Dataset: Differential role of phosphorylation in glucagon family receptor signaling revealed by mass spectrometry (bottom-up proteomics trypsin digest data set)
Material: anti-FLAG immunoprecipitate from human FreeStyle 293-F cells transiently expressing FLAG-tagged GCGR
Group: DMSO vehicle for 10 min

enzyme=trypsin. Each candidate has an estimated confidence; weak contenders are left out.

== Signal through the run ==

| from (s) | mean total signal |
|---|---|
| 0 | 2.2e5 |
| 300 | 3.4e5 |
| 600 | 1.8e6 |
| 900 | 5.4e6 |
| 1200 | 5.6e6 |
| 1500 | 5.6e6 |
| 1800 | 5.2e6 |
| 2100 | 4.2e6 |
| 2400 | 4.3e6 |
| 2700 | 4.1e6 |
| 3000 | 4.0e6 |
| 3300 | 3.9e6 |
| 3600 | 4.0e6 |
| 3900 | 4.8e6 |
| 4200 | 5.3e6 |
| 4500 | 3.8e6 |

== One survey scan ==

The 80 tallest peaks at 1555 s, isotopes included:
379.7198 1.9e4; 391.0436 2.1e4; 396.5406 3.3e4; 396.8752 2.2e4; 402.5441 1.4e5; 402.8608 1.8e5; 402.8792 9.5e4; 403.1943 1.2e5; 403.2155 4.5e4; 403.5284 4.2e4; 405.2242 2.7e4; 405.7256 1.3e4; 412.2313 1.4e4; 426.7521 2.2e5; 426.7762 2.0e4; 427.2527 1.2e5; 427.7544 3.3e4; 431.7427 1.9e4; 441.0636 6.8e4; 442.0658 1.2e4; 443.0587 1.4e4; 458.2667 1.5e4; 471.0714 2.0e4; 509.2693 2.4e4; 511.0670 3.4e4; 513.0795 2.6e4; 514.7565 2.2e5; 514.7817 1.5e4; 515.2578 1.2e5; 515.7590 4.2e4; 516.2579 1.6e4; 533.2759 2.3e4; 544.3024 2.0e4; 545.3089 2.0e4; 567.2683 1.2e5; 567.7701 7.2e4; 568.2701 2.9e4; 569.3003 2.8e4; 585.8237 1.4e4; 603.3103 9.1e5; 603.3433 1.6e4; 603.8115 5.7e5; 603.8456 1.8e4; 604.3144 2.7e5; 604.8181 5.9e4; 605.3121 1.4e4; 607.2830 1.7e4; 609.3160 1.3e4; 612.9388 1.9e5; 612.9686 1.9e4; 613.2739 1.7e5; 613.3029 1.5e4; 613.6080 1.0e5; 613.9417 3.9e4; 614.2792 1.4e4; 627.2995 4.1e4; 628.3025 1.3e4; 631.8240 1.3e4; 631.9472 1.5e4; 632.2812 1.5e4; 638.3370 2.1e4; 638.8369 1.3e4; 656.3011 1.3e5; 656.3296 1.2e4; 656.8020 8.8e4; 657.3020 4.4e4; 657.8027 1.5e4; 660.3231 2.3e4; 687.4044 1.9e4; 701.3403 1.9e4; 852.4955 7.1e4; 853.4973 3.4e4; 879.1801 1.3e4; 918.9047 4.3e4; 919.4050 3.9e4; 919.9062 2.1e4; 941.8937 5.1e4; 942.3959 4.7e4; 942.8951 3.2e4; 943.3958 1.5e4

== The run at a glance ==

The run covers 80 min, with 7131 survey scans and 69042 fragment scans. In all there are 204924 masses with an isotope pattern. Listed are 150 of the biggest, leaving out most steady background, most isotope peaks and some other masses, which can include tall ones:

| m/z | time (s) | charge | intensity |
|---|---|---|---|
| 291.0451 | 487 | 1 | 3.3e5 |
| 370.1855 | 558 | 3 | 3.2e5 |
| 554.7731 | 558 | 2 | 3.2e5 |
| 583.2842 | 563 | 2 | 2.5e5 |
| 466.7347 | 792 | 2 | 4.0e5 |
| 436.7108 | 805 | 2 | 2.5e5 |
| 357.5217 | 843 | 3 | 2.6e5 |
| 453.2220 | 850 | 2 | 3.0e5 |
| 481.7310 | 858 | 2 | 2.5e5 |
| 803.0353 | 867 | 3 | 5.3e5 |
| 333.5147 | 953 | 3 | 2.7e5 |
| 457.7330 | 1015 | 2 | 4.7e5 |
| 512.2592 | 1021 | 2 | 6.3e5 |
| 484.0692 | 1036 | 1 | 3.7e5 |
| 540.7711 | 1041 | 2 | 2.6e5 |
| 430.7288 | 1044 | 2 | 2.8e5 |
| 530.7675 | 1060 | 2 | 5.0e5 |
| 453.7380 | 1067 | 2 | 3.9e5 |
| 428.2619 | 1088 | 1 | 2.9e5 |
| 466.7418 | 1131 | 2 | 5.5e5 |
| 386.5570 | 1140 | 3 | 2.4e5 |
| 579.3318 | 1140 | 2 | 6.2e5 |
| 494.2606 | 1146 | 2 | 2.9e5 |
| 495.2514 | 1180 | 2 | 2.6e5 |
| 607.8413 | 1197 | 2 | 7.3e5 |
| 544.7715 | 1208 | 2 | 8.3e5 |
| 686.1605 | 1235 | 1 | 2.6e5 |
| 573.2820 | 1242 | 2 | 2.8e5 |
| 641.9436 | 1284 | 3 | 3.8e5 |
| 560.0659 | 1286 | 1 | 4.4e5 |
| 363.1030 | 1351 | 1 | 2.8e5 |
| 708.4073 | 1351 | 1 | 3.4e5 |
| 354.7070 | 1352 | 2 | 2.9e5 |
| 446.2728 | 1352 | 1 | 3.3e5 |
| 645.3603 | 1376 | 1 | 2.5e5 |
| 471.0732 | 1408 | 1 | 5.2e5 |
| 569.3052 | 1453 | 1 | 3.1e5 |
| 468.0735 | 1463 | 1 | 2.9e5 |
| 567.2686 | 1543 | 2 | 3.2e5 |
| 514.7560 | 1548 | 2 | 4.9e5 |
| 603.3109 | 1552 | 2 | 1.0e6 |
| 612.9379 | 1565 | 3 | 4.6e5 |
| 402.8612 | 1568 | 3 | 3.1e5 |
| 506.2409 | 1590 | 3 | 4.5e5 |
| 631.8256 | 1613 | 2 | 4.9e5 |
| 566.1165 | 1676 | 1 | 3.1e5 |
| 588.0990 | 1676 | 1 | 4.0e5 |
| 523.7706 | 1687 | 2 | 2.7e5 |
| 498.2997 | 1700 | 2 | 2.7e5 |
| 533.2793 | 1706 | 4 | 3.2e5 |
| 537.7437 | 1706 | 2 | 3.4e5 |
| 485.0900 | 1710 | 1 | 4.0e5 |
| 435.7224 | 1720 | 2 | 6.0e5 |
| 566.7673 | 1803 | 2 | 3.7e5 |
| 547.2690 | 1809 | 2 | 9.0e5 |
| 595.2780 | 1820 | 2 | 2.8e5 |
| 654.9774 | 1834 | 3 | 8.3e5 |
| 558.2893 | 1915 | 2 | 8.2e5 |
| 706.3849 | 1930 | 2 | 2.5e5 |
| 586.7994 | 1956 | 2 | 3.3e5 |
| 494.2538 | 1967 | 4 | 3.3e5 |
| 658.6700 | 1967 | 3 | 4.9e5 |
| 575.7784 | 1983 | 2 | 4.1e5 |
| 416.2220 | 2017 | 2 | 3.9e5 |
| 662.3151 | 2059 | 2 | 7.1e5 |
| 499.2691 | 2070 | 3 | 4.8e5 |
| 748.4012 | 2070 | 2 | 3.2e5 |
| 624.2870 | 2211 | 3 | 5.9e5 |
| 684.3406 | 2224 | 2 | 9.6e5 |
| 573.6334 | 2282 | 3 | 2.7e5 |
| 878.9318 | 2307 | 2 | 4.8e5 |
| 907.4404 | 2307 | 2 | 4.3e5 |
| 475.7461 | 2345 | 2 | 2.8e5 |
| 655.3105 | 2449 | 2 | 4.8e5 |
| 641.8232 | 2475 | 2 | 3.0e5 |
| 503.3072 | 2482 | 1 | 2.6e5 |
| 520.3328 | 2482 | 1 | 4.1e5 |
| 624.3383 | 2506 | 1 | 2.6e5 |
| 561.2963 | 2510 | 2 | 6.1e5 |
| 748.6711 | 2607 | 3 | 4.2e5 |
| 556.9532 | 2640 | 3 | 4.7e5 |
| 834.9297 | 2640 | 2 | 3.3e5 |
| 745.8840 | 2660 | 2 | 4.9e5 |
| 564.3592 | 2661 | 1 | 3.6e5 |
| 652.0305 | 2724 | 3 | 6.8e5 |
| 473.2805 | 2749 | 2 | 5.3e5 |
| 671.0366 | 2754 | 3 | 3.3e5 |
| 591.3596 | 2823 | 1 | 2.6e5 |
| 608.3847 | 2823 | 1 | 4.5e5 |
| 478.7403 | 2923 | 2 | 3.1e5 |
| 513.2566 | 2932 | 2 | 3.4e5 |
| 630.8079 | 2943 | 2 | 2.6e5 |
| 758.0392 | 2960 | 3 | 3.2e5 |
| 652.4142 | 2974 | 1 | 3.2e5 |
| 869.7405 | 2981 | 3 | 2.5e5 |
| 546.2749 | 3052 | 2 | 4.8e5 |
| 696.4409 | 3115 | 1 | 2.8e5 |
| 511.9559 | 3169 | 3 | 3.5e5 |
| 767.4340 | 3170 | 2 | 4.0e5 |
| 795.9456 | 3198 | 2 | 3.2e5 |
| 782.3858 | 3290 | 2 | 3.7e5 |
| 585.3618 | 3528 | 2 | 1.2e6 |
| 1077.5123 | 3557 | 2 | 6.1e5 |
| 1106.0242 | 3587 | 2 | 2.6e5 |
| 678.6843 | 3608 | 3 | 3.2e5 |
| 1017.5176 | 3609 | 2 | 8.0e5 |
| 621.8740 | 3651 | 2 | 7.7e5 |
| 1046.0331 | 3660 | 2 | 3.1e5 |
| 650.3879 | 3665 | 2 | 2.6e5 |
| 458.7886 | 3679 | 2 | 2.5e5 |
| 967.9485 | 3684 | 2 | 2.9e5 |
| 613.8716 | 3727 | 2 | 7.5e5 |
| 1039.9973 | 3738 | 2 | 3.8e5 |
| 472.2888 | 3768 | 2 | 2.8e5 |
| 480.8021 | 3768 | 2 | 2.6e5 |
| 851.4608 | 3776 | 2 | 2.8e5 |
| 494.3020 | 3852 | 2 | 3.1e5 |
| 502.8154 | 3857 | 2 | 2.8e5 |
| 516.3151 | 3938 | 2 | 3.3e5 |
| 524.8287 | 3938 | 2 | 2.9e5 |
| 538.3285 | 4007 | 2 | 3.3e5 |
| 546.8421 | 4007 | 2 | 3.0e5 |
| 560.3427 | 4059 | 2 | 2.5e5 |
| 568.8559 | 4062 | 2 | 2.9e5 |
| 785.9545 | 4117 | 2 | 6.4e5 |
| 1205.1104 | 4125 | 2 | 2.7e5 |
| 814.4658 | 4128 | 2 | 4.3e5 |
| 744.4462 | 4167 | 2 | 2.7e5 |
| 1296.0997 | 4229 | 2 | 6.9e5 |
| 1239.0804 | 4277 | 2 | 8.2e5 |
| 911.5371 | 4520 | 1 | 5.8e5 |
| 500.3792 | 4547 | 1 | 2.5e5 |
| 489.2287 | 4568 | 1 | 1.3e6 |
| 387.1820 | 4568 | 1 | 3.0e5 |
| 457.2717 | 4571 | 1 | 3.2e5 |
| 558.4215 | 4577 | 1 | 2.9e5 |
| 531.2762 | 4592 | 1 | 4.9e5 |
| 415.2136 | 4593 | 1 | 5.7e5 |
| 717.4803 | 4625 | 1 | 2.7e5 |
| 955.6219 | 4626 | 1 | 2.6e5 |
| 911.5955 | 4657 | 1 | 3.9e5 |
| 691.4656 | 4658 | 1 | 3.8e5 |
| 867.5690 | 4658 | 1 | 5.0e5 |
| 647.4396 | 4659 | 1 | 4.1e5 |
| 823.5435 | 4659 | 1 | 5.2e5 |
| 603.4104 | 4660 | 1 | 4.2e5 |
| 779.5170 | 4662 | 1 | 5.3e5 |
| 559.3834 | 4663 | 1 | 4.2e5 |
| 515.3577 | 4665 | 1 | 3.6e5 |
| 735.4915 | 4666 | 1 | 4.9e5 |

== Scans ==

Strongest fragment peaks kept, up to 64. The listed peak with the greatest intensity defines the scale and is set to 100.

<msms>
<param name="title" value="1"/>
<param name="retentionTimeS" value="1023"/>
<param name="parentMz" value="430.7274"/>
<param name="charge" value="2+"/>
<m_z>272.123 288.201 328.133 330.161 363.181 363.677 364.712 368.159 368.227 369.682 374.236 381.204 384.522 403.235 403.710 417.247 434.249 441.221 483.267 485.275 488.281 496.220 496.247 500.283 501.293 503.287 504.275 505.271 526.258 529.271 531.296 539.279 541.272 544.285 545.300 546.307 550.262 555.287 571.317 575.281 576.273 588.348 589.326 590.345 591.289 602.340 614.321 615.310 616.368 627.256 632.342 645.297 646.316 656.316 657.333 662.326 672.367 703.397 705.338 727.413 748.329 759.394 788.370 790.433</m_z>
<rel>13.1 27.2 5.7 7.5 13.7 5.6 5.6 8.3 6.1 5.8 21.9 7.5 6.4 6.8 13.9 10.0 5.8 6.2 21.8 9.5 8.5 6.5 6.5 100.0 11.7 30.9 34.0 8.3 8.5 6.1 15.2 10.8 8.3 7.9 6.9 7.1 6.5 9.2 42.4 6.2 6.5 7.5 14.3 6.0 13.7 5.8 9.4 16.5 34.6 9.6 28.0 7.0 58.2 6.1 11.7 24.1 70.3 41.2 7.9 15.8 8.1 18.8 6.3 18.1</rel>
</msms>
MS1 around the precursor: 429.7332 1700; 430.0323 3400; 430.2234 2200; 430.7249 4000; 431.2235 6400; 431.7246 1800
Labelled peaks: b3-H2O (272.123) | y3 (403.235) | y4 (500.283) | b6 (571.317) | y6 (672.367) | y7 (759.394)
Interpretation: TSTAPLDR (firm, 99%)
Source protein: Mitochondrial adenyl nucleotide antiporter SLC25A24 (SLC25A24, Q6NUK1)

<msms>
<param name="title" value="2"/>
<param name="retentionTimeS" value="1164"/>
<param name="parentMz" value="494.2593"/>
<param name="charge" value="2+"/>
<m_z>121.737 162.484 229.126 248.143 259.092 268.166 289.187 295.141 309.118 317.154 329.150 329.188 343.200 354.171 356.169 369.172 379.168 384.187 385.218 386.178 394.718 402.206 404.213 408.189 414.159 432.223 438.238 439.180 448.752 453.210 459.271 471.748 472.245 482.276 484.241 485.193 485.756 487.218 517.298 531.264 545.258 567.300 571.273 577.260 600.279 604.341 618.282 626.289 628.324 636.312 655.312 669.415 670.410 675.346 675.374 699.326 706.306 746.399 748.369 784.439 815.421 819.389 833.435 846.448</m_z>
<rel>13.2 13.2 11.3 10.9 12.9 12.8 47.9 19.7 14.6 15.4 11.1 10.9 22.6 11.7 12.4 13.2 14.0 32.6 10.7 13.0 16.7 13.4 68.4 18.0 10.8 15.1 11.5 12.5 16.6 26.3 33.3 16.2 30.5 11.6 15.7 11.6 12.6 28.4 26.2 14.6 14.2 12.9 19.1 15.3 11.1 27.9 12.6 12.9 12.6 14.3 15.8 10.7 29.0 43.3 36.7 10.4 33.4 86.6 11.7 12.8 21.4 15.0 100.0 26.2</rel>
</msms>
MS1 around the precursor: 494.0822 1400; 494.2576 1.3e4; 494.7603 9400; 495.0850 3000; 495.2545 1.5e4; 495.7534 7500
Labelled peaks: y3 (289.187) | y8++ (394.718) | y4 (404.213) | b5-H2O (453.210) | y5 (517.298) | b7 (699.326)
Interpretation: QAAEALDAAK (good, 90%)
Source protein: Intestinal-type alkaline phosphatase (ALPI, P09923)

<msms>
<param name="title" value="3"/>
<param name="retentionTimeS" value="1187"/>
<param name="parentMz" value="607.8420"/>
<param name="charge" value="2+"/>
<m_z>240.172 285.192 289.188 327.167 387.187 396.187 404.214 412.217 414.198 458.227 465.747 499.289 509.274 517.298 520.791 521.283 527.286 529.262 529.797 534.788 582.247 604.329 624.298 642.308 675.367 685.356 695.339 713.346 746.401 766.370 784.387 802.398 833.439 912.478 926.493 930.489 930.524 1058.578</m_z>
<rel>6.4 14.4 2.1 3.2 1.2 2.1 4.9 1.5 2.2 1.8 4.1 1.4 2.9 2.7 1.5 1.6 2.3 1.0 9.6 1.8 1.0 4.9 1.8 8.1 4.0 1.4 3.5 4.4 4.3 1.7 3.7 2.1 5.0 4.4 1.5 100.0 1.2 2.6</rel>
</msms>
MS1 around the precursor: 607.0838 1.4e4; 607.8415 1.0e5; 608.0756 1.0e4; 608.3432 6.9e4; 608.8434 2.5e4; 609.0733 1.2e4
Labelled peaks: b2 (285.192) | y3 (289.188) | internal PSAA (327.167) | y4-NH3 (387.187) | y4 (404.214) | internal PSAAS (414.198) | y10++ (465.747) | y5-H2O (499.289) | y5 (517.298) | y11-H2O++ (520.791) | y11-NH3++ (521.283) | internal PSAASI (527.286) | y11++ (529.797) | b11++ (534.788) | y6 (604.329) | y7 (675.367) | y8 (746.401) | y9 (833.439) | y10-H2O (912.478) | b9 (926.493) | y10 (930.489) | y11 (1058.578)
Interpretation: [+57.0215]-VKPSAASIDAAK (good, 85%)
Source protein: Streptavidin (P22629, Streptomyces avidinii), a common contaminant

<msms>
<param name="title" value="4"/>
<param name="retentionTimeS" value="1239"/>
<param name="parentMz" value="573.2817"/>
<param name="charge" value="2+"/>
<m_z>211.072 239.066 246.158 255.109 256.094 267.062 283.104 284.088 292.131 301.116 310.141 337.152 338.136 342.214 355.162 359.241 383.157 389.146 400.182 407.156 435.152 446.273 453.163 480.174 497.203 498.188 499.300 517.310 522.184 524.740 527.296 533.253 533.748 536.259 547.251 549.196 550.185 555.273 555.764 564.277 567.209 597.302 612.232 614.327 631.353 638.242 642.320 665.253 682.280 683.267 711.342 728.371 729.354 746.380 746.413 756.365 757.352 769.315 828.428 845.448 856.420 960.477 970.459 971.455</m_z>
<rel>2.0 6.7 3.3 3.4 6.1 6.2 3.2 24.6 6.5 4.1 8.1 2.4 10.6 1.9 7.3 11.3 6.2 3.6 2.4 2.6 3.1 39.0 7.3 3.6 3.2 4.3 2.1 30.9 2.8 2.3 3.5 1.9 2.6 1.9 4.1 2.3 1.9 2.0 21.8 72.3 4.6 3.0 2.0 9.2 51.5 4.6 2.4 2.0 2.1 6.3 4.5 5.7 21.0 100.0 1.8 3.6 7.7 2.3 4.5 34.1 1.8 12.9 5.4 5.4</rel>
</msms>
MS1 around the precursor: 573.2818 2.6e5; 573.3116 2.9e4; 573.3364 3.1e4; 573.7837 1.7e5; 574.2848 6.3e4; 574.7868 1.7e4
Labelled peaks: y2 (246.158) | b2-H2O (283.104) | b2-NH3 (284.088) | b2 (301.116) | y3-NH3 (342.214) | y3 (359.241) | b3-NH3 (383.157) | b3 (400.182) | y4 (446.273) | b4-H2O (497.203) | b4-NH3 (498.188) | y5-H2O (499.300) | y5 (517.310) | prec-H2O++ (564.277) | b5-NH3 (612.232) | y6-NH3 (614.327) | y6 (631.353) | b6-H2O (682.280) | b6-NH3 (683.267) | y7-H2O (728.371) | y7-NH3 (729.354) | y7 (746.380) | b7-H2O (769.315) | y8-NH3 (828.428) | y8 (845.448) | y9 (960.477)
Interpretation: [+57.0215]-QDVDNASLAR (tentative, 55%)
Source protein: Vimentin (VIM, P08670), if the peptide is right

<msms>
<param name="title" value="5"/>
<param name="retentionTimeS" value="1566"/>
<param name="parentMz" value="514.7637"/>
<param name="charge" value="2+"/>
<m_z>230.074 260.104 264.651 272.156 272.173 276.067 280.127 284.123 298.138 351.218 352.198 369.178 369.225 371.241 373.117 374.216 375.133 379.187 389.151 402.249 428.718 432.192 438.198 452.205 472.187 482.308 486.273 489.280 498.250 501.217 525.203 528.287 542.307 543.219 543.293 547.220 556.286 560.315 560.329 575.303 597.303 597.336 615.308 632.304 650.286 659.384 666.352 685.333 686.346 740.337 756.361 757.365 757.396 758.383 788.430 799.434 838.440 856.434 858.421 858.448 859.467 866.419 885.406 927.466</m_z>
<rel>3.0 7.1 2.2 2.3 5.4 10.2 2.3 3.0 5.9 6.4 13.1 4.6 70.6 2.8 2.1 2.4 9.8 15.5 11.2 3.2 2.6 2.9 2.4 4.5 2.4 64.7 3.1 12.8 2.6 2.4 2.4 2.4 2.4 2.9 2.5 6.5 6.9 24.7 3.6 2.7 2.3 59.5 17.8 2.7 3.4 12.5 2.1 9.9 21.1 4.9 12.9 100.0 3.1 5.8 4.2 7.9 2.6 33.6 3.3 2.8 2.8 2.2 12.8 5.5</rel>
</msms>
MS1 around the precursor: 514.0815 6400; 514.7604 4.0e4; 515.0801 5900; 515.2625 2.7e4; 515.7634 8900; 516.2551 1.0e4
Labelled peaks: internal VC[+57.0215] (260.104) | b3 (272.156) | y2 (272.173) | internal C[+57.0215]D (276.067) | y3-NH3 (352.198) | y3 (369.225) | internal VC[+57.0215]D (375.133) | y6++ (379.187) | internal C[+57.0215]DI (389.151) | y7++ (428.718) | b4 (432.192) | y4 (482.308) | b5 (547.220) | y5 (597.336) | y6-NH3 (740.337) | b7 (757.365) | y7 (856.434) | y8 (927.466)
Interpretation: TAVC[+57.0215]DIPPR (firm, 99%)
Source protein: Tubulin beta chain (TUBB, P07437) (or a close relative)

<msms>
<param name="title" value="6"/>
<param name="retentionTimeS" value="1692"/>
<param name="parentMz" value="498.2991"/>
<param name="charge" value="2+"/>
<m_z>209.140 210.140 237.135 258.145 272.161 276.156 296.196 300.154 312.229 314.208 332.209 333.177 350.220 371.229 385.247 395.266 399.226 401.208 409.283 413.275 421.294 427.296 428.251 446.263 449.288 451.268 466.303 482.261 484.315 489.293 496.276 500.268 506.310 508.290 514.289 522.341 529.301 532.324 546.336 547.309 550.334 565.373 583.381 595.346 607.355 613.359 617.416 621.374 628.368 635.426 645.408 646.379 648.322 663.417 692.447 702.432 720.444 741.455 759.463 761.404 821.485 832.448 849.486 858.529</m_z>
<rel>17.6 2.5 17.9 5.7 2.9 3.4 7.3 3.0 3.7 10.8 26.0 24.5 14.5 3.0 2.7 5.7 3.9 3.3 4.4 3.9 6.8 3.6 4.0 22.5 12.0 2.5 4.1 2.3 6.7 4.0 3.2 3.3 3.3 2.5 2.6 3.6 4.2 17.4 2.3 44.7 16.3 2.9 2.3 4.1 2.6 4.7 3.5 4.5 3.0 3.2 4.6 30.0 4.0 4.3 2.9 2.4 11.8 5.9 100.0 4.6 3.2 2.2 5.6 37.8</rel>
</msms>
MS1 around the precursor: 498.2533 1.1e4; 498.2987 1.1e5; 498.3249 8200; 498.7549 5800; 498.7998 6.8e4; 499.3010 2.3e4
Labelled peaks: a2 (209.140) | b2 (237.135) | y2-H2O (258.145) | internal TLG (272.161) | y2 (276.156) | internal LVT-H2O (296.196) | internal LGE (300.154) | internal VLV (312.229) | internal LVT (314.208) | b6++ (332.209) | y3 (333.177) | b3 (350.220) | y7-H2O++ (371.229) | internal VLVT (413.275) | a4 (421.294) | internal LVTL (427.296) | y4-H2O (428.251) | y4 (446.263) | b4 (449.288) | prec-H2O++ (489.293) | a5 (522.341) | y5-H2O (529.301) | b5-H2O (532.324) | y5 (547.309) | b5 (550.334) | y6-H2O (628.368) | a6 (635.426) | b6-H2O (645.408) | y6 (646.379) | b6 (663.417) | a7 (692.447) | b7-H2O (702.432) | b7 (720.444) | y7-H2O (741.455) | y7 (759.463) | a8 (821.485) | b8 (849.486) | y8 (858.529)
Interpretation: HVLVTLGEK (firm, 99%)
Source protein: Myosin light polypeptide 6 (MYL6, P60660)

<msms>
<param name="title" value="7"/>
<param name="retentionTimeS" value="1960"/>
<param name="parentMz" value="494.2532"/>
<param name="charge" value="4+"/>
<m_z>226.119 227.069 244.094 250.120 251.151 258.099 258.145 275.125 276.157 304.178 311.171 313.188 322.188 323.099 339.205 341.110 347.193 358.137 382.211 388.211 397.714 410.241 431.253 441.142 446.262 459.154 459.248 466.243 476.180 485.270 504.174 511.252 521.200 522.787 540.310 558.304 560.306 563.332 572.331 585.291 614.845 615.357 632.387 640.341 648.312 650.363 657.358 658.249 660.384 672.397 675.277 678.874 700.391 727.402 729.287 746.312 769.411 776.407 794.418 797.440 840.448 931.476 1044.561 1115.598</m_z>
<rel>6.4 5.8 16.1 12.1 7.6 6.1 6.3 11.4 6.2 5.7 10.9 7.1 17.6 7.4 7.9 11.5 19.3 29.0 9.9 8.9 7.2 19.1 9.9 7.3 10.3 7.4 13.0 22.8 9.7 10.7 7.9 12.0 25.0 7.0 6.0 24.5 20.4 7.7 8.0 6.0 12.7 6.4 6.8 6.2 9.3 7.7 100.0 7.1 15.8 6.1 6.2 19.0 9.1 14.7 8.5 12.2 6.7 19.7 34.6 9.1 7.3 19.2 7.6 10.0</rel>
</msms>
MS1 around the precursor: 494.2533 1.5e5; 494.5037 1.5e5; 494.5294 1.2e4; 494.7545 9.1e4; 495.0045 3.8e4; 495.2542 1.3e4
Labelled peaks: internal PGA (226.119) | b2-NH3 (227.069) | b2 (244.094) | internal IH (251.151) | y2-H2O (258.145) | internal HH (275.125) | y2 (276.157) | internal PNV (311.171) | internal GAIA (313.188) | internal AIH (322.188) | internal PGAI (339.205) | b3-NH3 (341.110) | y3 (347.193) | b3 (358.137) | internal PNVA (382.211) | internal IHH (388.211) | y7++ (397.714) | internal PGAIA (410.241) | y4 (446.262) | internal AIHH (459.248) | y8++ (466.243) | y14+++ (485.270) | b4-NH3 (504.174) | internal PNVAE (511.252) | b4 (521.200) | y9++ (522.787) | y10++ (558.304) | y5 (560.306) | y11++ (614.845) | y12++ (650.363) | y6 (657.358) | b6-NH3 (658.249) | b6 (675.277) | y13++ (678.874) | y14++ (727.402) | b7-NH3 (729.287) | b7 (746.312) | y7-H2O (776.407) | y7 (794.418) | y8 (931.476) | y9 (1044.561) | y10 (1115.598)
Interpretation: DQNYPGAIAIHHPNVAEK (firm, 99%)
Source protein: Protease 1 (P15636, Achromobacter lyticus), a common contaminant

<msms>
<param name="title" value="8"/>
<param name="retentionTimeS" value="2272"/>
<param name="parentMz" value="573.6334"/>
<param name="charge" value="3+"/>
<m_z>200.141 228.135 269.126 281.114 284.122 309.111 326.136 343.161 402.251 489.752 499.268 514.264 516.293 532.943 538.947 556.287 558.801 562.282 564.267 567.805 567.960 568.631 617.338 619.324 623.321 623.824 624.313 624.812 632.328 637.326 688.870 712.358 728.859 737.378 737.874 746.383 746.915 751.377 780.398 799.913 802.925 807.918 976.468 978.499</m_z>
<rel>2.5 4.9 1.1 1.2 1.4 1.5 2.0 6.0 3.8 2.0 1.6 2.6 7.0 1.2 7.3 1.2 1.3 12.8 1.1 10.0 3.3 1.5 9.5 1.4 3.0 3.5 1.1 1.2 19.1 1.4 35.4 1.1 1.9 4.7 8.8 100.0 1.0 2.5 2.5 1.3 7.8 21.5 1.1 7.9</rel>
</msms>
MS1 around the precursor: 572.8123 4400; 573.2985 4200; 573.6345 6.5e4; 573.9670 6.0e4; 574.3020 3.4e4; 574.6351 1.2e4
Labelled peaks: a2 (200.141) | b2 (228.135) | b3-NH3 (326.136) | b3 (343.161) | y3 (402.251) | y8++ (489.752) | y4-NH3 (499.268) | internal DIER (514.264) | y4 (516.293) | y9-H2O++ (558.801) | y9++ (567.805) | prec-NH3+++ (567.960) | y5 (617.338) | y10-H2O++ (623.321) | y10-H2O++ isotope (623.824) | y10++ (632.328) | y11++ (688.870) | y12-H2O++ (737.378) | y12-NH3++ (737.874) | y12++ (746.383) | y6 (780.398) | y13++ (802.925) | y8 (978.499)
Interpretation: NLDIERPTYTNLNR (firm, 99%)
Source protein: Tubulin alpha-1A chain (TUBA1A, Q71U36) (or a close relative)

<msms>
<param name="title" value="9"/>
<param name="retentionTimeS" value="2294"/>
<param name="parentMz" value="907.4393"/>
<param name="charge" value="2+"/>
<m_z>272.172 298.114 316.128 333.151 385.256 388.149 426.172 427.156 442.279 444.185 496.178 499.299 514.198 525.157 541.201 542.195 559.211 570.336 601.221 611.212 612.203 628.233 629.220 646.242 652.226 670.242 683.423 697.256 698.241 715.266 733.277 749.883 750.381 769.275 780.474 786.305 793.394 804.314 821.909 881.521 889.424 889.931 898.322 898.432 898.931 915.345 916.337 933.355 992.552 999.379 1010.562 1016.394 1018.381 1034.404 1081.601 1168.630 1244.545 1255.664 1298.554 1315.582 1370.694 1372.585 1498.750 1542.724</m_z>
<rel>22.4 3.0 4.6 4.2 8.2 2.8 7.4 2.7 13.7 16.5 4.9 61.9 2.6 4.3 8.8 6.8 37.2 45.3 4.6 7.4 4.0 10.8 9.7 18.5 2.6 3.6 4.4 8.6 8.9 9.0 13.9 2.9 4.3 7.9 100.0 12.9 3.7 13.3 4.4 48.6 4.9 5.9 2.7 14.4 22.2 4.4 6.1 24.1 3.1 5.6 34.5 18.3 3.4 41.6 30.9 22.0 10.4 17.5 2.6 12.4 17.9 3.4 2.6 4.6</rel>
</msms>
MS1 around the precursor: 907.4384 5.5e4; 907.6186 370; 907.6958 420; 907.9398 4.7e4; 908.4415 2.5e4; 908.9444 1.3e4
Labelled peaks: y2 (272.172) | b4-H2O (298.114) | b4 (316.128) | y3 (385.256) | internal GSQD (388.149) | b5-H2O (426.172) | b5-NH3 (427.156) | y4 (442.279) | b5 (444.185) | y5 (499.299) | b6-H2O (541.201) | b6 (559.211) | y6 (570.336) | b7-H2O (628.233) | b7-NH3 (629.220) | b7 (646.242) | y7 (683.423) | b8-H2O (715.266) | b8 (733.277) | y15++ (749.883) | y15++ isotope (750.381) | y8 (780.474) | b9-H2O (786.305) | y16++ (793.394) | b9 (804.314) | y17++ (821.909) | y9 (881.521) | prec-H2O++ (898.432) | prec-NH3++ (898.931) | b10-H2O (915.345) | b10-NH3 (916.337) | b10 (933.355) | y10-H2O (992.552) | y10 (1010.562) | b11-H2O (1016.394) | b11 (1034.404) | y11 (1081.601) | y12 (1168.630) | b13 (1244.545) | y13 (1255.664) | b14-NH3 (1298.554) | b14 (1315.582) | y14 (1370.694) | y15 (1498.750)
Interpretation: [+57.0215]-GGGSQDSSAETPLAGGLPR (fair, 70%)
Source protein: Glucagon receptor (GCGR, P47871), if the peptide is right

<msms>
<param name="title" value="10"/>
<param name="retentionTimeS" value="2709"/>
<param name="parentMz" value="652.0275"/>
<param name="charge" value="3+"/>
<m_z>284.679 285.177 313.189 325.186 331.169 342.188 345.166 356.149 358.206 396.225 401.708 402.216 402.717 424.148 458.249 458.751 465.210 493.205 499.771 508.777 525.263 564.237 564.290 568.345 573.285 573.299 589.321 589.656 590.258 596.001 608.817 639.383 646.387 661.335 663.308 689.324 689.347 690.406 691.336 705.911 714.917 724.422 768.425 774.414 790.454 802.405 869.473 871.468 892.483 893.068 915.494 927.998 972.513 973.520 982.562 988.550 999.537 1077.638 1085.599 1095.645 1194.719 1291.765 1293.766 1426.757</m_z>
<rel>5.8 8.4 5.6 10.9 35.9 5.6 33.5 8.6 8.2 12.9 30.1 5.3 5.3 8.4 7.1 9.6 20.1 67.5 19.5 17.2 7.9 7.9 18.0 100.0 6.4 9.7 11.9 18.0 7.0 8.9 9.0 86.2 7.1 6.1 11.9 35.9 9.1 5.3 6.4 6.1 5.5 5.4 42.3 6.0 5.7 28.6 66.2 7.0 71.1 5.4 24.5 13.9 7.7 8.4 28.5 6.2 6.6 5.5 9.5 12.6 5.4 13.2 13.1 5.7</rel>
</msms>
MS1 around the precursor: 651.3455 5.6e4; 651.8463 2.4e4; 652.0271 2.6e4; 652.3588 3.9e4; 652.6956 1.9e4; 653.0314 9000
Labelled peaks: y5++ (284.679) | internal PLN (325.186) | y3 (358.206) | internal APLN (396.225) | internal PEEH (493.205) | y5 (568.345) | internal PEEHP (590.258) | y6 (639.383) | y12++ (646.387) | b6 (663.308) | internal PEEHPV (689.324) | y13-H2O++ (705.911) | y13++ (714.917) | y7 (768.425) | y8 (869.473) | y16++ (892.483) | y17++ (927.998) | b9 (972.513) | b9 isotope (973.520) | y9 (982.562) | y10-H2O (1077.638) | b10 (1085.599) | y10 (1095.645) | y11 (1194.719) | y12 (1291.765)
Interpretation: VAPEEHPVLLTEAPLNPK (firm, 99%)
Source protein: Actin, cytoplasmic 1 (ACTB, P60709) (or a close relative)

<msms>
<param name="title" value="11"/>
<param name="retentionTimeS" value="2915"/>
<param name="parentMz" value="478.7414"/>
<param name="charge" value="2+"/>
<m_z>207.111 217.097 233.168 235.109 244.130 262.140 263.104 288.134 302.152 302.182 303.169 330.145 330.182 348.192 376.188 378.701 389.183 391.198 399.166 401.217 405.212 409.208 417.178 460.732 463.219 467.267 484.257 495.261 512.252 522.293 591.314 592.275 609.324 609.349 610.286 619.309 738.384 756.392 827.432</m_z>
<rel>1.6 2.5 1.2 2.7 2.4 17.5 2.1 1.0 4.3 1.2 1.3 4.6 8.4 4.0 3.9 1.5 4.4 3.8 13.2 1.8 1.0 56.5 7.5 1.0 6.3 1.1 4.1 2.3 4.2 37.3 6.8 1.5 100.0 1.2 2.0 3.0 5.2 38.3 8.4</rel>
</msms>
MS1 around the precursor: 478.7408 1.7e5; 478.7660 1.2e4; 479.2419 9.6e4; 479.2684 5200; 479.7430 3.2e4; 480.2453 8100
Labelled peaks: internal FS-H2O (217.097) | internal FS (235.109) | y2-H2O (244.130) | y2 (262.140) | internal FD (263.104) | b3-H2O (330.145) | internal FSL-H2O (330.182) | internal FSL (348.192) | internal LFD (376.188) | y6++ (378.701) | y3-H2O (391.198) | y7-H2O++ (405.212) | y3 (409.208) | b4-H2O (417.178) | internal SLFD (463.219) | internal FSLF (495.261) | y4 (522.293) | y5-H2O (591.314) | y5 (609.324) | y6-H2O (738.384) | y6 (756.392) | y7 (827.432)
Interpretation: EAFSLFDK (firm, 99%)
Source protein: Calmodulin-1 (CALM1, P0DP23) (or a close relative)

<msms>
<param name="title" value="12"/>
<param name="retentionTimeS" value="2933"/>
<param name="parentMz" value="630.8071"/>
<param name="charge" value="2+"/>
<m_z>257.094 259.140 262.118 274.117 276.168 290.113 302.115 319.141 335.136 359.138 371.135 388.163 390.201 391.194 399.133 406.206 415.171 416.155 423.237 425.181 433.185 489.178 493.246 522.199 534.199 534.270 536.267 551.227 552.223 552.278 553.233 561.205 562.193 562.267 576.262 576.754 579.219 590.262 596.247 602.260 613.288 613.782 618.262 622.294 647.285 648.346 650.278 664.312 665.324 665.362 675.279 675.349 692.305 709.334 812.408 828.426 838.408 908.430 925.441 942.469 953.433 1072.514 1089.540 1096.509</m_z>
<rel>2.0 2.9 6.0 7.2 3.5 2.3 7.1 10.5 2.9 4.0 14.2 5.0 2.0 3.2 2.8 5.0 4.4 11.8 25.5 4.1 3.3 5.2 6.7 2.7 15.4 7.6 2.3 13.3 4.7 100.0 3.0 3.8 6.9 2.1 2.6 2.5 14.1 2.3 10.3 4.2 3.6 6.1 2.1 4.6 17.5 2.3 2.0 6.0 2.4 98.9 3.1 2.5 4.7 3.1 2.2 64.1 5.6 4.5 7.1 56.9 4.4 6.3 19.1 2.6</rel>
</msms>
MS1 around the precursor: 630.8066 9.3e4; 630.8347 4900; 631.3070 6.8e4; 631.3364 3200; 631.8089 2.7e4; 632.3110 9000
Labelled peaks: y2-NH3 (259.140) | internal NF (262.118) | y2 (276.168) | b3-NH3 (302.115) | b3 (319.141) | internal IEF (390.201) | y3-NH3 (406.206) | b4-H2O (415.171) | b4-NH3 (416.155) | y3 (423.237) | internal FNY (425.181) | b4 (433.185) | y4-H2O (534.270) | y8-H2O++ (536.267) | y4 (552.278) | b5-NH3 (579.219) | b5 (596.247) | prec-NH3++ (622.294) | y5 (665.362) | b6-NH3 (692.305) | b6 (709.334) | y6 (828.426) | y7-NH3 (925.441) | y7 (942.469) | y8-NH3 (1072.514) | y8 (1089.540)
Interpretation: GNFNYIEFTR (firm, 99%)
Source protein: Myosin regulatory light chain 12A (MYL12A, P19105) (or a close relative)

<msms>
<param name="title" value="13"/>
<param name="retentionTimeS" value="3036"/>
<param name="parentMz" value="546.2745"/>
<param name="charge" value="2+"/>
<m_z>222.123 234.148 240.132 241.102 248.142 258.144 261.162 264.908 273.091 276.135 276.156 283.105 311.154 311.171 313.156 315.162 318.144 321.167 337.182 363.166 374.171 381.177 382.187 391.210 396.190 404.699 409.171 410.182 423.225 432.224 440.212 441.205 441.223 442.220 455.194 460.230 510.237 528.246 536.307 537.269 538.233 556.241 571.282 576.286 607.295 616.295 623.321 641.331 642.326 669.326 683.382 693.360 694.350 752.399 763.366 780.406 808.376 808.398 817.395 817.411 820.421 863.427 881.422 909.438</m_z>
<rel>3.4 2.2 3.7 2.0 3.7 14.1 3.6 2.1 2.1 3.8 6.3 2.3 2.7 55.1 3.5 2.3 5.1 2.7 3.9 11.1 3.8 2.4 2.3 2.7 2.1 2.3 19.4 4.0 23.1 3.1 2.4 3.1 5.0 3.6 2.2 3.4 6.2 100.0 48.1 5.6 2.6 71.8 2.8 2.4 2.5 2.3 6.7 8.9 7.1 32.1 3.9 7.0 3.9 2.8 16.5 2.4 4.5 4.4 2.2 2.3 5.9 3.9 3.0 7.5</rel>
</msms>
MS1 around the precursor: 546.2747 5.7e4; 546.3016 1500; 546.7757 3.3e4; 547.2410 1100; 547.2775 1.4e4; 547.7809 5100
Labelled peaks: y2-H2O (258.144) | y2 (276.156) | y3 (423.225) | a5 (528.246) | y4 (536.307) | prec-H2O++ (537.269) | b5-H2O (538.233) | b5 (556.241) | a6 (641.331) | b6 (669.326)
Interpretation: SPEQNLFEK (fair, 65%)
Source protein: Pannexin-2 (PANX2, Q96RD6), if the peptide is right

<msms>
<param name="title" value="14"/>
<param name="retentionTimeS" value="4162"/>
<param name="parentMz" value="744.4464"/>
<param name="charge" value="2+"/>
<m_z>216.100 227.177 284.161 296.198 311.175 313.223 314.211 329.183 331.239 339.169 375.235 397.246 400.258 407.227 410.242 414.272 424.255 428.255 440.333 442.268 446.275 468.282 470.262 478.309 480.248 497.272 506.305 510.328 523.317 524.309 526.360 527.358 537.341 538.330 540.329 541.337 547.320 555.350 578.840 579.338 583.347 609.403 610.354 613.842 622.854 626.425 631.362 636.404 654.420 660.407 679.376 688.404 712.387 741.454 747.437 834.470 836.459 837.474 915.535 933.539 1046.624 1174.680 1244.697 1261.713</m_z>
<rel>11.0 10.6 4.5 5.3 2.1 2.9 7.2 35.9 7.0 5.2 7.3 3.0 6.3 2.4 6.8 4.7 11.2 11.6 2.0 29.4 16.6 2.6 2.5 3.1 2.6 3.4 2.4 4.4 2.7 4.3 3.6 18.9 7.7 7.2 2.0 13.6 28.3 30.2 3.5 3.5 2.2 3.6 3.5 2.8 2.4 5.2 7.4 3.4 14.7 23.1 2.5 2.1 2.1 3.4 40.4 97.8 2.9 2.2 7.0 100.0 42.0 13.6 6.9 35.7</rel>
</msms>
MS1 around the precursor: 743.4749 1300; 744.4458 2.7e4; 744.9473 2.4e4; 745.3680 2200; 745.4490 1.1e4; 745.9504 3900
Labelled peaks: internal SQ (216.100) | b2 (227.177) | b3-H2O (296.198) | b3 (314.211) | internal ISQ (329.183) | y3 (375.235) | a4 (414.272) | b4-H2O (424.255) | b4 (442.268) | y4 (446.275) | a5 (527.358) | b5-H2O (537.341) | b5-NH3 (538.330) | y5 (547.320) | b5 (555.350) | y11-H2O++ (578.840) | y11-NH3++ (579.338) | y12-NH3++ (622.854) | a6 (626.425) | y12++ (631.362) | b6-H2O (636.404) | b6 (654.420) | y6 (660.407) | b7 (741.454) | y7 (747.437) | y8 (834.470) | y9-H2O (915.535) | y9 (933.539) | y10 (1046.624) | y11 (1174.680) | y12-NH3 (1244.697) | y12 (1261.713)
Interpretation: LISQIVSSITASLR (firm, 99%)
Source protein: Tubulin alpha-1B chain (TUBA1B, P68363) (or a close relative)

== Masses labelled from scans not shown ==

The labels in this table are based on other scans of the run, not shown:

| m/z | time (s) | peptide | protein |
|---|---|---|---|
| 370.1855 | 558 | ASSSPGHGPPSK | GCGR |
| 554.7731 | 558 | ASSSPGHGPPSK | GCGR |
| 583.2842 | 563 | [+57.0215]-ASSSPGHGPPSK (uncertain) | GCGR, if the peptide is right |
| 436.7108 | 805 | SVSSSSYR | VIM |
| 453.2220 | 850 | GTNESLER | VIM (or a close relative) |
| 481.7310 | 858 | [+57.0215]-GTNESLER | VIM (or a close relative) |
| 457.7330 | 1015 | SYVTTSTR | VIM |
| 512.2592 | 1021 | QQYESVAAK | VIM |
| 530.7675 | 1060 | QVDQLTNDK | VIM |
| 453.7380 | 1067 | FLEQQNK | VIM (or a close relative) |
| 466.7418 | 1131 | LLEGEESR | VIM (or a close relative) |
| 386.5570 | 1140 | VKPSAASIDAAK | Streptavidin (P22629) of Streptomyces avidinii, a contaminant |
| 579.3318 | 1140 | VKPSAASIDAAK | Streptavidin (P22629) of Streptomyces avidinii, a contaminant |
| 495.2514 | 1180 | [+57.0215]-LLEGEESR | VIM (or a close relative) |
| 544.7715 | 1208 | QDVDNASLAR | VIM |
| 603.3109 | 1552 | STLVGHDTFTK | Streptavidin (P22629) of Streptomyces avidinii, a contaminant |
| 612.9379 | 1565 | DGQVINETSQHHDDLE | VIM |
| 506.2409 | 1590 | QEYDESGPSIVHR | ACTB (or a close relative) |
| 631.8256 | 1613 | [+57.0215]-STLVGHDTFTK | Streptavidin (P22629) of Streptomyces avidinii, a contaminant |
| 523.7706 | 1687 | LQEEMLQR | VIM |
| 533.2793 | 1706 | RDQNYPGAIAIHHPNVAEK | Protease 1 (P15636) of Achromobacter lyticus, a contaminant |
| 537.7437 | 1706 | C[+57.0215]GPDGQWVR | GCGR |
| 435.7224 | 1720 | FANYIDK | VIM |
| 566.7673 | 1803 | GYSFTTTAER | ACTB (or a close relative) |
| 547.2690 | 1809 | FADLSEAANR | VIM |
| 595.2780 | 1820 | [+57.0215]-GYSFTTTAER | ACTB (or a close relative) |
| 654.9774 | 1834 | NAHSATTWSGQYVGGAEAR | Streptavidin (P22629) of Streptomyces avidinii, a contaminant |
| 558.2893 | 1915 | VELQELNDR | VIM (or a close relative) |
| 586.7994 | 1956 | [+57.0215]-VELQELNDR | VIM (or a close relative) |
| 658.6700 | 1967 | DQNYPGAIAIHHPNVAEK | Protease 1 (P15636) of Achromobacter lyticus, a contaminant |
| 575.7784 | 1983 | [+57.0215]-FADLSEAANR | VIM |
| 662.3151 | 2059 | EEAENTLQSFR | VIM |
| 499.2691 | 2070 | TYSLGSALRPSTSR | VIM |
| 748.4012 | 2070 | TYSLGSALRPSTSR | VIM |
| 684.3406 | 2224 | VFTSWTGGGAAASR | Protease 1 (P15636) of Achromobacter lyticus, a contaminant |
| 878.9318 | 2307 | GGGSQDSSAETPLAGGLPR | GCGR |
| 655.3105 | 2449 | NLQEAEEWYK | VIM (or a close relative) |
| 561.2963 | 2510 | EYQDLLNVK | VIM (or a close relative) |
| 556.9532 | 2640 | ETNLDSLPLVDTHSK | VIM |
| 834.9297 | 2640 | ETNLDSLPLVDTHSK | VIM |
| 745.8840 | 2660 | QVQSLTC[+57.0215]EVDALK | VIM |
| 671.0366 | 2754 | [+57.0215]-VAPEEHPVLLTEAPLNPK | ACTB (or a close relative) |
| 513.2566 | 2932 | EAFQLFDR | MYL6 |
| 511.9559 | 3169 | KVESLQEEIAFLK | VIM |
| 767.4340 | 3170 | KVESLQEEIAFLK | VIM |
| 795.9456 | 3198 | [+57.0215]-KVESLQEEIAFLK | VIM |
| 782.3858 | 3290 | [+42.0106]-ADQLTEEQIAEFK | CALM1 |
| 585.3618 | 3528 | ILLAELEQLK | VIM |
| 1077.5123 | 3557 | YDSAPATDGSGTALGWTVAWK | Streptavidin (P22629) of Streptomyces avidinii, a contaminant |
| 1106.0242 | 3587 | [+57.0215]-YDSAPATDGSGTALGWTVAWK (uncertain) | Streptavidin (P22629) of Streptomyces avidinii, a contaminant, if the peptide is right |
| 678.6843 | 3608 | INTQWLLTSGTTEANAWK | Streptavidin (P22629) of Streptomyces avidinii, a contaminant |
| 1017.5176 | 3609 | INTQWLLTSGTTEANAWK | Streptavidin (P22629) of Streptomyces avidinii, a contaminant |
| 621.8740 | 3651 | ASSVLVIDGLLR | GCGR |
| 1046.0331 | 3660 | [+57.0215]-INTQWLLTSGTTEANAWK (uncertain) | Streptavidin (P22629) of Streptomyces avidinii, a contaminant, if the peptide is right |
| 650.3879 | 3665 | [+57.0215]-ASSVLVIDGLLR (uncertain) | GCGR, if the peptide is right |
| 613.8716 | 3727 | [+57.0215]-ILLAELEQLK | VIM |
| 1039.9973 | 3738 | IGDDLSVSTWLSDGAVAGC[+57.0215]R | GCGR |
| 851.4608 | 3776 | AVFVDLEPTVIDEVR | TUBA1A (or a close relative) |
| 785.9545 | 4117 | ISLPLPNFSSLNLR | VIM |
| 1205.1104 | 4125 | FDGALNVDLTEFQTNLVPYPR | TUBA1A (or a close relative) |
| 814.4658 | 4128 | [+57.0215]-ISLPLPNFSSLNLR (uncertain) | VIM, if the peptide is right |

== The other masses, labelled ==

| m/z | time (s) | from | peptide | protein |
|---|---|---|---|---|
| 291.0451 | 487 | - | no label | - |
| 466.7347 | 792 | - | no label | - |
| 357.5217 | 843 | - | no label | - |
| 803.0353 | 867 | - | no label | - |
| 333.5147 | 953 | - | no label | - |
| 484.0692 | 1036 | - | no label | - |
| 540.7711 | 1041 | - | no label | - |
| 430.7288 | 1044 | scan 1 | TSTAPLDR | SLC25A24 |
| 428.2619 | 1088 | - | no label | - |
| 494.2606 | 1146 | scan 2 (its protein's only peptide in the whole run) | QAAEALDAAK | ALPI (rests on one peptide) |
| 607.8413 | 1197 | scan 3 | [+57.0215]-VKPSAASIDAAK | Streptavidin (P22629) of Streptomyces avidinii, a contaminant |
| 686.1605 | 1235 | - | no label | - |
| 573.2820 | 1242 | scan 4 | [+57.0215]-QDVDNASLAR (uncertain) | VIM, if the peptide is right |
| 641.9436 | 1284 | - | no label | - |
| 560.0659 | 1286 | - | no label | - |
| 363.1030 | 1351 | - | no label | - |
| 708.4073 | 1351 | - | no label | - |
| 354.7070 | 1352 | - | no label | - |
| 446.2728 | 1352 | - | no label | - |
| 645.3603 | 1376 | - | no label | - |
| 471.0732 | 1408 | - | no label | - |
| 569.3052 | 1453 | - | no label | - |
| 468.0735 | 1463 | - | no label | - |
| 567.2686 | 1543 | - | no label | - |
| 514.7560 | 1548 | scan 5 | TAVC[+57.0215]DIPPR | TUBB (or a close relative) |
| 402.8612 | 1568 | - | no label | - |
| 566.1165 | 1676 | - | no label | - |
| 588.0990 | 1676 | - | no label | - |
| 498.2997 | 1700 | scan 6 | HVLVTLGEK | MYL6 |
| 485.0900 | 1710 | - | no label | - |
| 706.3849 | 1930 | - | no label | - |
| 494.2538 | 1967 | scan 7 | DQNYPGAIAIHHPNVAEK | Protease 1 (P15636) of Achromobacter lyticus, a contaminant |
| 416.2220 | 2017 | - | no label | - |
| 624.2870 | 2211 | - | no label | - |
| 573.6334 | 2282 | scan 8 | NLDIERPTYTNLNR | TUBA1A (or a close relative) |
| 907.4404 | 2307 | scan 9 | [+57.0215]-GGGSQDSSAETPLAGGLPR (uncertain) | GCGR, if the peptide is right |
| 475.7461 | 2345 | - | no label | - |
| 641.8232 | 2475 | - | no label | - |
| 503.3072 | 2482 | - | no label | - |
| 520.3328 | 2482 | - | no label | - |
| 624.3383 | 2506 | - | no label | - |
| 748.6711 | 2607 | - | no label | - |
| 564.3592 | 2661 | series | likely a PEG-type polymer or detergent, in a series 44.026 Da apart in neutral mass | - |
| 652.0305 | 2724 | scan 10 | VAPEEHPVLLTEAPLNPK | ACTB (or a close relative) |
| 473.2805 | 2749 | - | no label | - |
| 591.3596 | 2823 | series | likely a PEG-type polymer or detergent, in a series 44.026 Da apart in neutral mass | - |
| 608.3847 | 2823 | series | likely a PEG-type polymer or detergent, in a series 44.026 Da apart in neutral mass | - |
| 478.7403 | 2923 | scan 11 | EAFSLFDK | CALM1 (or a close relative) |
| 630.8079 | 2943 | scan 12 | GNFNYIEFTR | MYL12A (or a close relative) |
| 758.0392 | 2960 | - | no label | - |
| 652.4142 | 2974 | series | likely a PEG-type polymer or detergent, in a series 44.026 Da apart in neutral mass | - |
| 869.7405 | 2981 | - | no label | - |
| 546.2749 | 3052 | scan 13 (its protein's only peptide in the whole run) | SPEQNLFEK (uncertain) | PANX2, if the peptide is right (rests on one peptide) |
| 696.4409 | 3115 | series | likely a PEG-type polymer or detergent, in a series 44.026 Da apart in neutral mass | - |
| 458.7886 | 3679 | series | likely a PEG-type polymer or detergent, in a series 44.026 Da apart in neutral mass | - |
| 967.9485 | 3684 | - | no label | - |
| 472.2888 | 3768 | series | likely a PEG-type polymer or detergent, in a series 44.026 Da apart in neutral mass | - |
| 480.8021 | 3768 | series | likely a PEG-type polymer or detergent, in a series 44.026 Da apart in neutral mass | - |
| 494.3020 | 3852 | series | likely a PEG-type polymer or detergent, in a series 44.026 Da apart in neutral mass | - |
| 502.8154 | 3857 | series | likely a PEG-type polymer or detergent, in a series 44.026 Da apart in neutral mass | - |
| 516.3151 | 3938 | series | likely a PEG-type polymer or detergent, in a series 44.026 Da apart in neutral mass | - |
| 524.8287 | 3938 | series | likely a PEG-type polymer or detergent, in a series 44.026 Da apart in neutral mass | - |
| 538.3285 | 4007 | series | likely a PEG-type polymer or detergent, in a series 44.026 Da apart in neutral mass | - |
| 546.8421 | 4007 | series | likely a PEG-type polymer or detergent, in a series 44.026 Da apart in neutral mass | - |
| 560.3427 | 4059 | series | likely a PEG-type polymer or detergent, in a series 44.026 Da apart in neutral mass | - |
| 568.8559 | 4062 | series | likely a PEG-type polymer or detergent, in a series 44.026 Da apart in neutral mass | - |
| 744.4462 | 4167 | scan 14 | LISQIVSSITASLR | TUBA1B (or a close relative) |
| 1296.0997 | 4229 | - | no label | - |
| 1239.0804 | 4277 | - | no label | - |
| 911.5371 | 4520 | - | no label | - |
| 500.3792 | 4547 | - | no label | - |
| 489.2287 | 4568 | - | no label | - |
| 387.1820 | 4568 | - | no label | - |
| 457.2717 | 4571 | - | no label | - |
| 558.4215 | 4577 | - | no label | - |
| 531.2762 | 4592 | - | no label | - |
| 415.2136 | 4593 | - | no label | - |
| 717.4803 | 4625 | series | likely a PEG-type polymer or detergent, in a series 44.026 Da apart in neutral mass | - |
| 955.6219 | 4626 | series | likely a PEG-type polymer or detergent, in a series 44.026 Da apart in neutral mass | - |
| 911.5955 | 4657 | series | likely a PEG-type polymer or detergent, in a series 44.026 Da apart in neutral mass | - |
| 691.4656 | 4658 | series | likely a PEG-type polymer or detergent, in a series 44.026 Da apart in neutral mass | - |
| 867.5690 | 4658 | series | likely a PEG-type polymer or detergent, in a series 44.026 Da apart in neutral mass | - |
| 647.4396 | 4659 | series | likely a PEG-type polymer or detergent, in a series 44.026 Da apart in neutral mass | - |
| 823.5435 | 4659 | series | likely a PEG-type polymer or detergent, in a series 44.026 Da apart in neutral mass | - |
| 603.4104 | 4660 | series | likely a PEG-type polymer or detergent, in a series 44.026 Da apart in neutral mass | - |
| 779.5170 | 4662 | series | likely a PEG-type polymer or detergent, in a series 44.026 Da apart in neutral mass | - |
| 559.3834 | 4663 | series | likely a PEG-type polymer or detergent, in a series 44.026 Da apart in neutral mass | - |
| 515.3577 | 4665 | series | likely a PEG-type polymer or detergent, in a series 44.026 Da apart in neutral mass | - |
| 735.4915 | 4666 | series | likely a PEG-type polymer or detergent, in a series 44.026 Da apart in neutral mass | - |

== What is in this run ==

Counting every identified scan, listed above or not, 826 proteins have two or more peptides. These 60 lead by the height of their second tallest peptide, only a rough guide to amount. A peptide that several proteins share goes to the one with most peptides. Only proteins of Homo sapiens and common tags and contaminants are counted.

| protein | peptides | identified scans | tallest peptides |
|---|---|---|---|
| Vimentin (VIM, P08670) | 87 | 823 | 1.2e6 9.0e5 8.3e5 |
| Streptavidin (P22629, Streptomyces avidinii), a common contaminant | 44 | 512 | 1.0e6 8.3e5 8.0e5 |
| Actin, cytoplasmic 1 (ACTB, P60709) | 50 | 413 | 6.8e5 5.6e5 4.7e5 |
| Protease 1 (P15636, Achromobacter lyticus), a common contaminant | 43 | 342 | 9.6e5 5.3e5 4.9e5 |
| Glucagon receptor (GCGR, P47871) | 59 | 552 | 7.7e5 4.8e5 3.8e5 |
| Myosin light polypeptide 6 (MYL6, P60660) | 15 | 117 | 3.9e5 3.4e5 2.7e5 |
| Calmodulin-1 (CALM1, P0DP23) | 12 | 86 | 3.7e5 3.1e5 2.2e5 |
| Tubulin alpha-1A chain (TUBA1A, Q71U36) (or a close relative) | 46 | 355 | 2.8e5 2.7e5 2.7e5 |
| Myosin-9 (MYH9, P35579) | 155 | 1028 | 7.6e5 2.2e5 1.9e5 |
| Tubulin beta chain (TUBB, P07437) | 58 | 377 | 4.9e5 2.0e5 1.6e5 |
| Myosin regulatory light chain 12A (MYL12A, P19105) | 17 | 215 | 2.6e5 2.0e5 2.0e5 |
| Histone H2A type 1-C (H2AC6, Q93077) (or a close relative) | 11 | 50 | 1.8e5 1.8e5 1.2e5 |
| Heat shock 70 kDa protein 1A (HSPA1A, P0DMV8) | 54 | 283 | 1.5e5 1.4e5 1.2e5 |
| Small ribosomal subunit protein eS19 (RPS19, P39019) | 11 | 58 | 1.6e5 1.4e5 1.3e5 |
| Tubulin alpha-1B chain (TUBA1B, P68363) (or a close relative) | 2 | 25 | 2.7e5 1.3e5 |
| Small ribosomal subunit protein uS13 (RPS18, P62269) | 11 | 71 | 1.4e5 1.1e5 9.2e4 |
| Isoform 2 of Tropomyosin alpha-3 chain (TPM3, P06753-2) | 13 | 53 | 1.1e5 1.1e5 5.8e4 |
| Histone H2B type 1-D (H2BC5, P58876) (or a close relative) | 6 | 36 | 2.3e5 1.1e5 4.4e4 |
| ADP/ATP translocase 2 (SLC25A5, P05141) | 24 | 94 | 1.6e5 1.0e5 8.1e4 |
| Small ribosomal subunit protein eS10 (RPS10, P46783) | 17 | 125 | 2.3e5 9.9e4 5.4e4 |
| Keratin, type II cytoskeletal 1 (KRT1, P04264), a common contaminant | 57 | 210 | 1.5e5 9.3e4 7.6e4 |
| Small ribosomal subunit protein eS25 (RPS25, P62851) | 4 | 22 | 9.0e4 8.5e4 8.3e4 |
| Lipoamide acyltransferase component of branched-chain alpha-keto acid dehydrogenase complex, mitochondrial (DBT, P11182) | 27 | 147 | 8.5e4 8.3e4 8.2e4 |
| Elongation factor 1-alpha 1 (EEF1A1, P68104) (or a close relative) | 24 | 92 | 9.6e4 8.1e4 7.2e4 |
| Single-stranded DNA-binding protein, mitochondrial (SSBP1, Q04837) | 12 | 70 | 8.0e4 7.9e4 6.1e4 |
| Ubiquitin-ribosomal protein eS31 fusion protein (RPS27A, P62979) | 9 | 38 | 8.8e4 7.6e4 6.2e4 |
| ATP synthase F(1) complex subunit alpha, mitochondrial (ATP5F1A, P25705) | 34 | 134 | 9.0e4 7.5e4 7.5e4 |
| Heterogeneous nuclear ribonucleoproteins C1/C2 (HNRNPC, P07910) | 13 | 53 | 8.0e4 7.3e4 4.3e4 |
| ATP synthase F(1) complex subunit beta, mitochondrial (ATP5F1B, P06576) | 34 | 169 | 6.9e4 6.9e4 6.7e4 |
| DNA-dependent protein kinase catalytic subunit (PRKDC, P78527) | 146 | 342 | 2.4e5 6.7e4 4.4e4 |
| Tropomyosin alpha-4 chain (TPM4, P67936) | 18 | 87 | 1.3e5 6.6e4 5.3e4 |
| Large ribosomal subunit protein P2 (RPLP2, P05387) | 7 | 40 | 9.3e4 5.7e4 4.0e4 |
| Methylcrotonoyl-CoA carboxylase beta chain, mitochondrial (MCCC2, Q9HCC0) | 49 | 216 | 8.6e4 5.6e4 5.6e4 |
| Myosin-10 (MYH10, P35580) | 90 | 331 | 2.2e5 5.3e4 4.1e4 |
| Protein transport protein Sec61 subunit alpha isoform 1 (SEC61A1, P61619) | 13 | 36 | 5.6e4 5.2e4 3.7e4 |
| Keratin, type I cytoskeletal 10 (KRT10, P13645), a common contaminant | 39 | 122 | 1.6e5 5.0e4 3.6e4 |
| Keratin, type I cytoskeletal 9 (KRT9, P35527), a common contaminant | 37 | 142 | 8.1e4 4.7e4 4.5e4 |
| Keratin, type II cytoskeletal 8 (KRT8, P05787) | 24 | 68 | 4.7e4 4.7e4 4.3e4 |
| Unconventional myosin-Id (MYO1D, O94832) | 61 | 188 | 7.0e4 4.6e4 2.3e4 |
| Small ribosomal subunit protein eS7 (RPS7, P62081) | 7 | 29 | 5.5e4 4.6e4 2.9e4 |
| Mitochondrial adenyl nucleotide antiporter SLC25A24 (SLC25A24, Q6NUK1) | 9 | 18 | 2.8e5 4.6e4 6400 |
| Tubulin beta-2B chain (TUBB2B, Q9BVA1) | 6 | 32 | 4.7e4 4.5e4 1.4e4 |
| Histone H1.2 (H1-2, P16403) | 5 | 21 | 7.4e4 4.5e4 3.4e4 |
| RNA-binding protein 14 (RBM14, Q96PK6) | 16 | 25 | 1.1e5 4.3e4 1.3e4 |
| Large ribosomal subunit protein eL13 (RPL13, P26373) | 6 | 23 | 5.1e4 4.3e4 2.3e4 |
| Keratin, type I cytoskeletal 18 (KRT18, P05783) | 28 | 74 | 4.2e4 4.1e4 3.8e4 |
| Acetyl-CoA carboxylase 1 (ACACA, Q13085) | 77 | 193 | 5.5e4 3.9e4 2.2e4 |
| Dihydrolipoyllysine-residue acetyltransferase component of pyruvate dehydrogenase complex, mitochondrial (DLAT, P10515) | 23 | 86 | 9.3e4 3.8e4 3.1e4 |
| Sarcoplasmic/endoplasmic reticulum calcium ATPase 2 (ATP2A2, P16615) | 51 | 187 | 4.2e4 3.7e4 3.5e4 |
| Propionyl-CoA carboxylase beta chain, mitochondrial (PCCB, P05166) | 26 | 116 | 6.4e4 3.7e4 3.5e4 |
| Histone H4 (H4C1, P62805) | 5 | 23 | 4.0e4 3.7e4 2.5e4 |
| Isoform B of Solute carrier family 25 member 3 (SLC25A3, Q00325-2) | 22 | 66 | 5.8e4 3.6e4 2.5e4 |
| Small ribosomal subunit protein uS7 (RPS5, P46782) | 11 | 39 | 6.4e4 3.6e4 2.3e4 |
| Large ribosomal subunit protein eL22 (RPL22, P35268) | 4 | 16 | 3.9e4 3.6e4 4100 |
| Ankycorbin (RAI14, Q9P0K7) | 44 | 120 | 3.7e4 3.5e4 3.2e4 |
| Small ribosomal subunit protein uS9 (RPS16, P62249) | 10 | 35 | 4.0e4 3.5e4 2.1e4 |
| Large ribosomal subunit protein uL29 (RPL35, P42766) | 3 | 10 | 6.5e4 3.5e4 9800 |
| Nucleolin (NCL, P19338) | 23 | 63 | 3.4e4 3.4e4 3.1e4 |
| Large ribosomal subunit protein eL8 (RPL7A, P62424) | 11 | 44 | 3.4e4 3.4e4 3.4e4 |
| Small ribosomal subunit protein uS11 (RPS14, P62263) | 7 | 23 | 3.9e5 3.4e4 1.9e4 |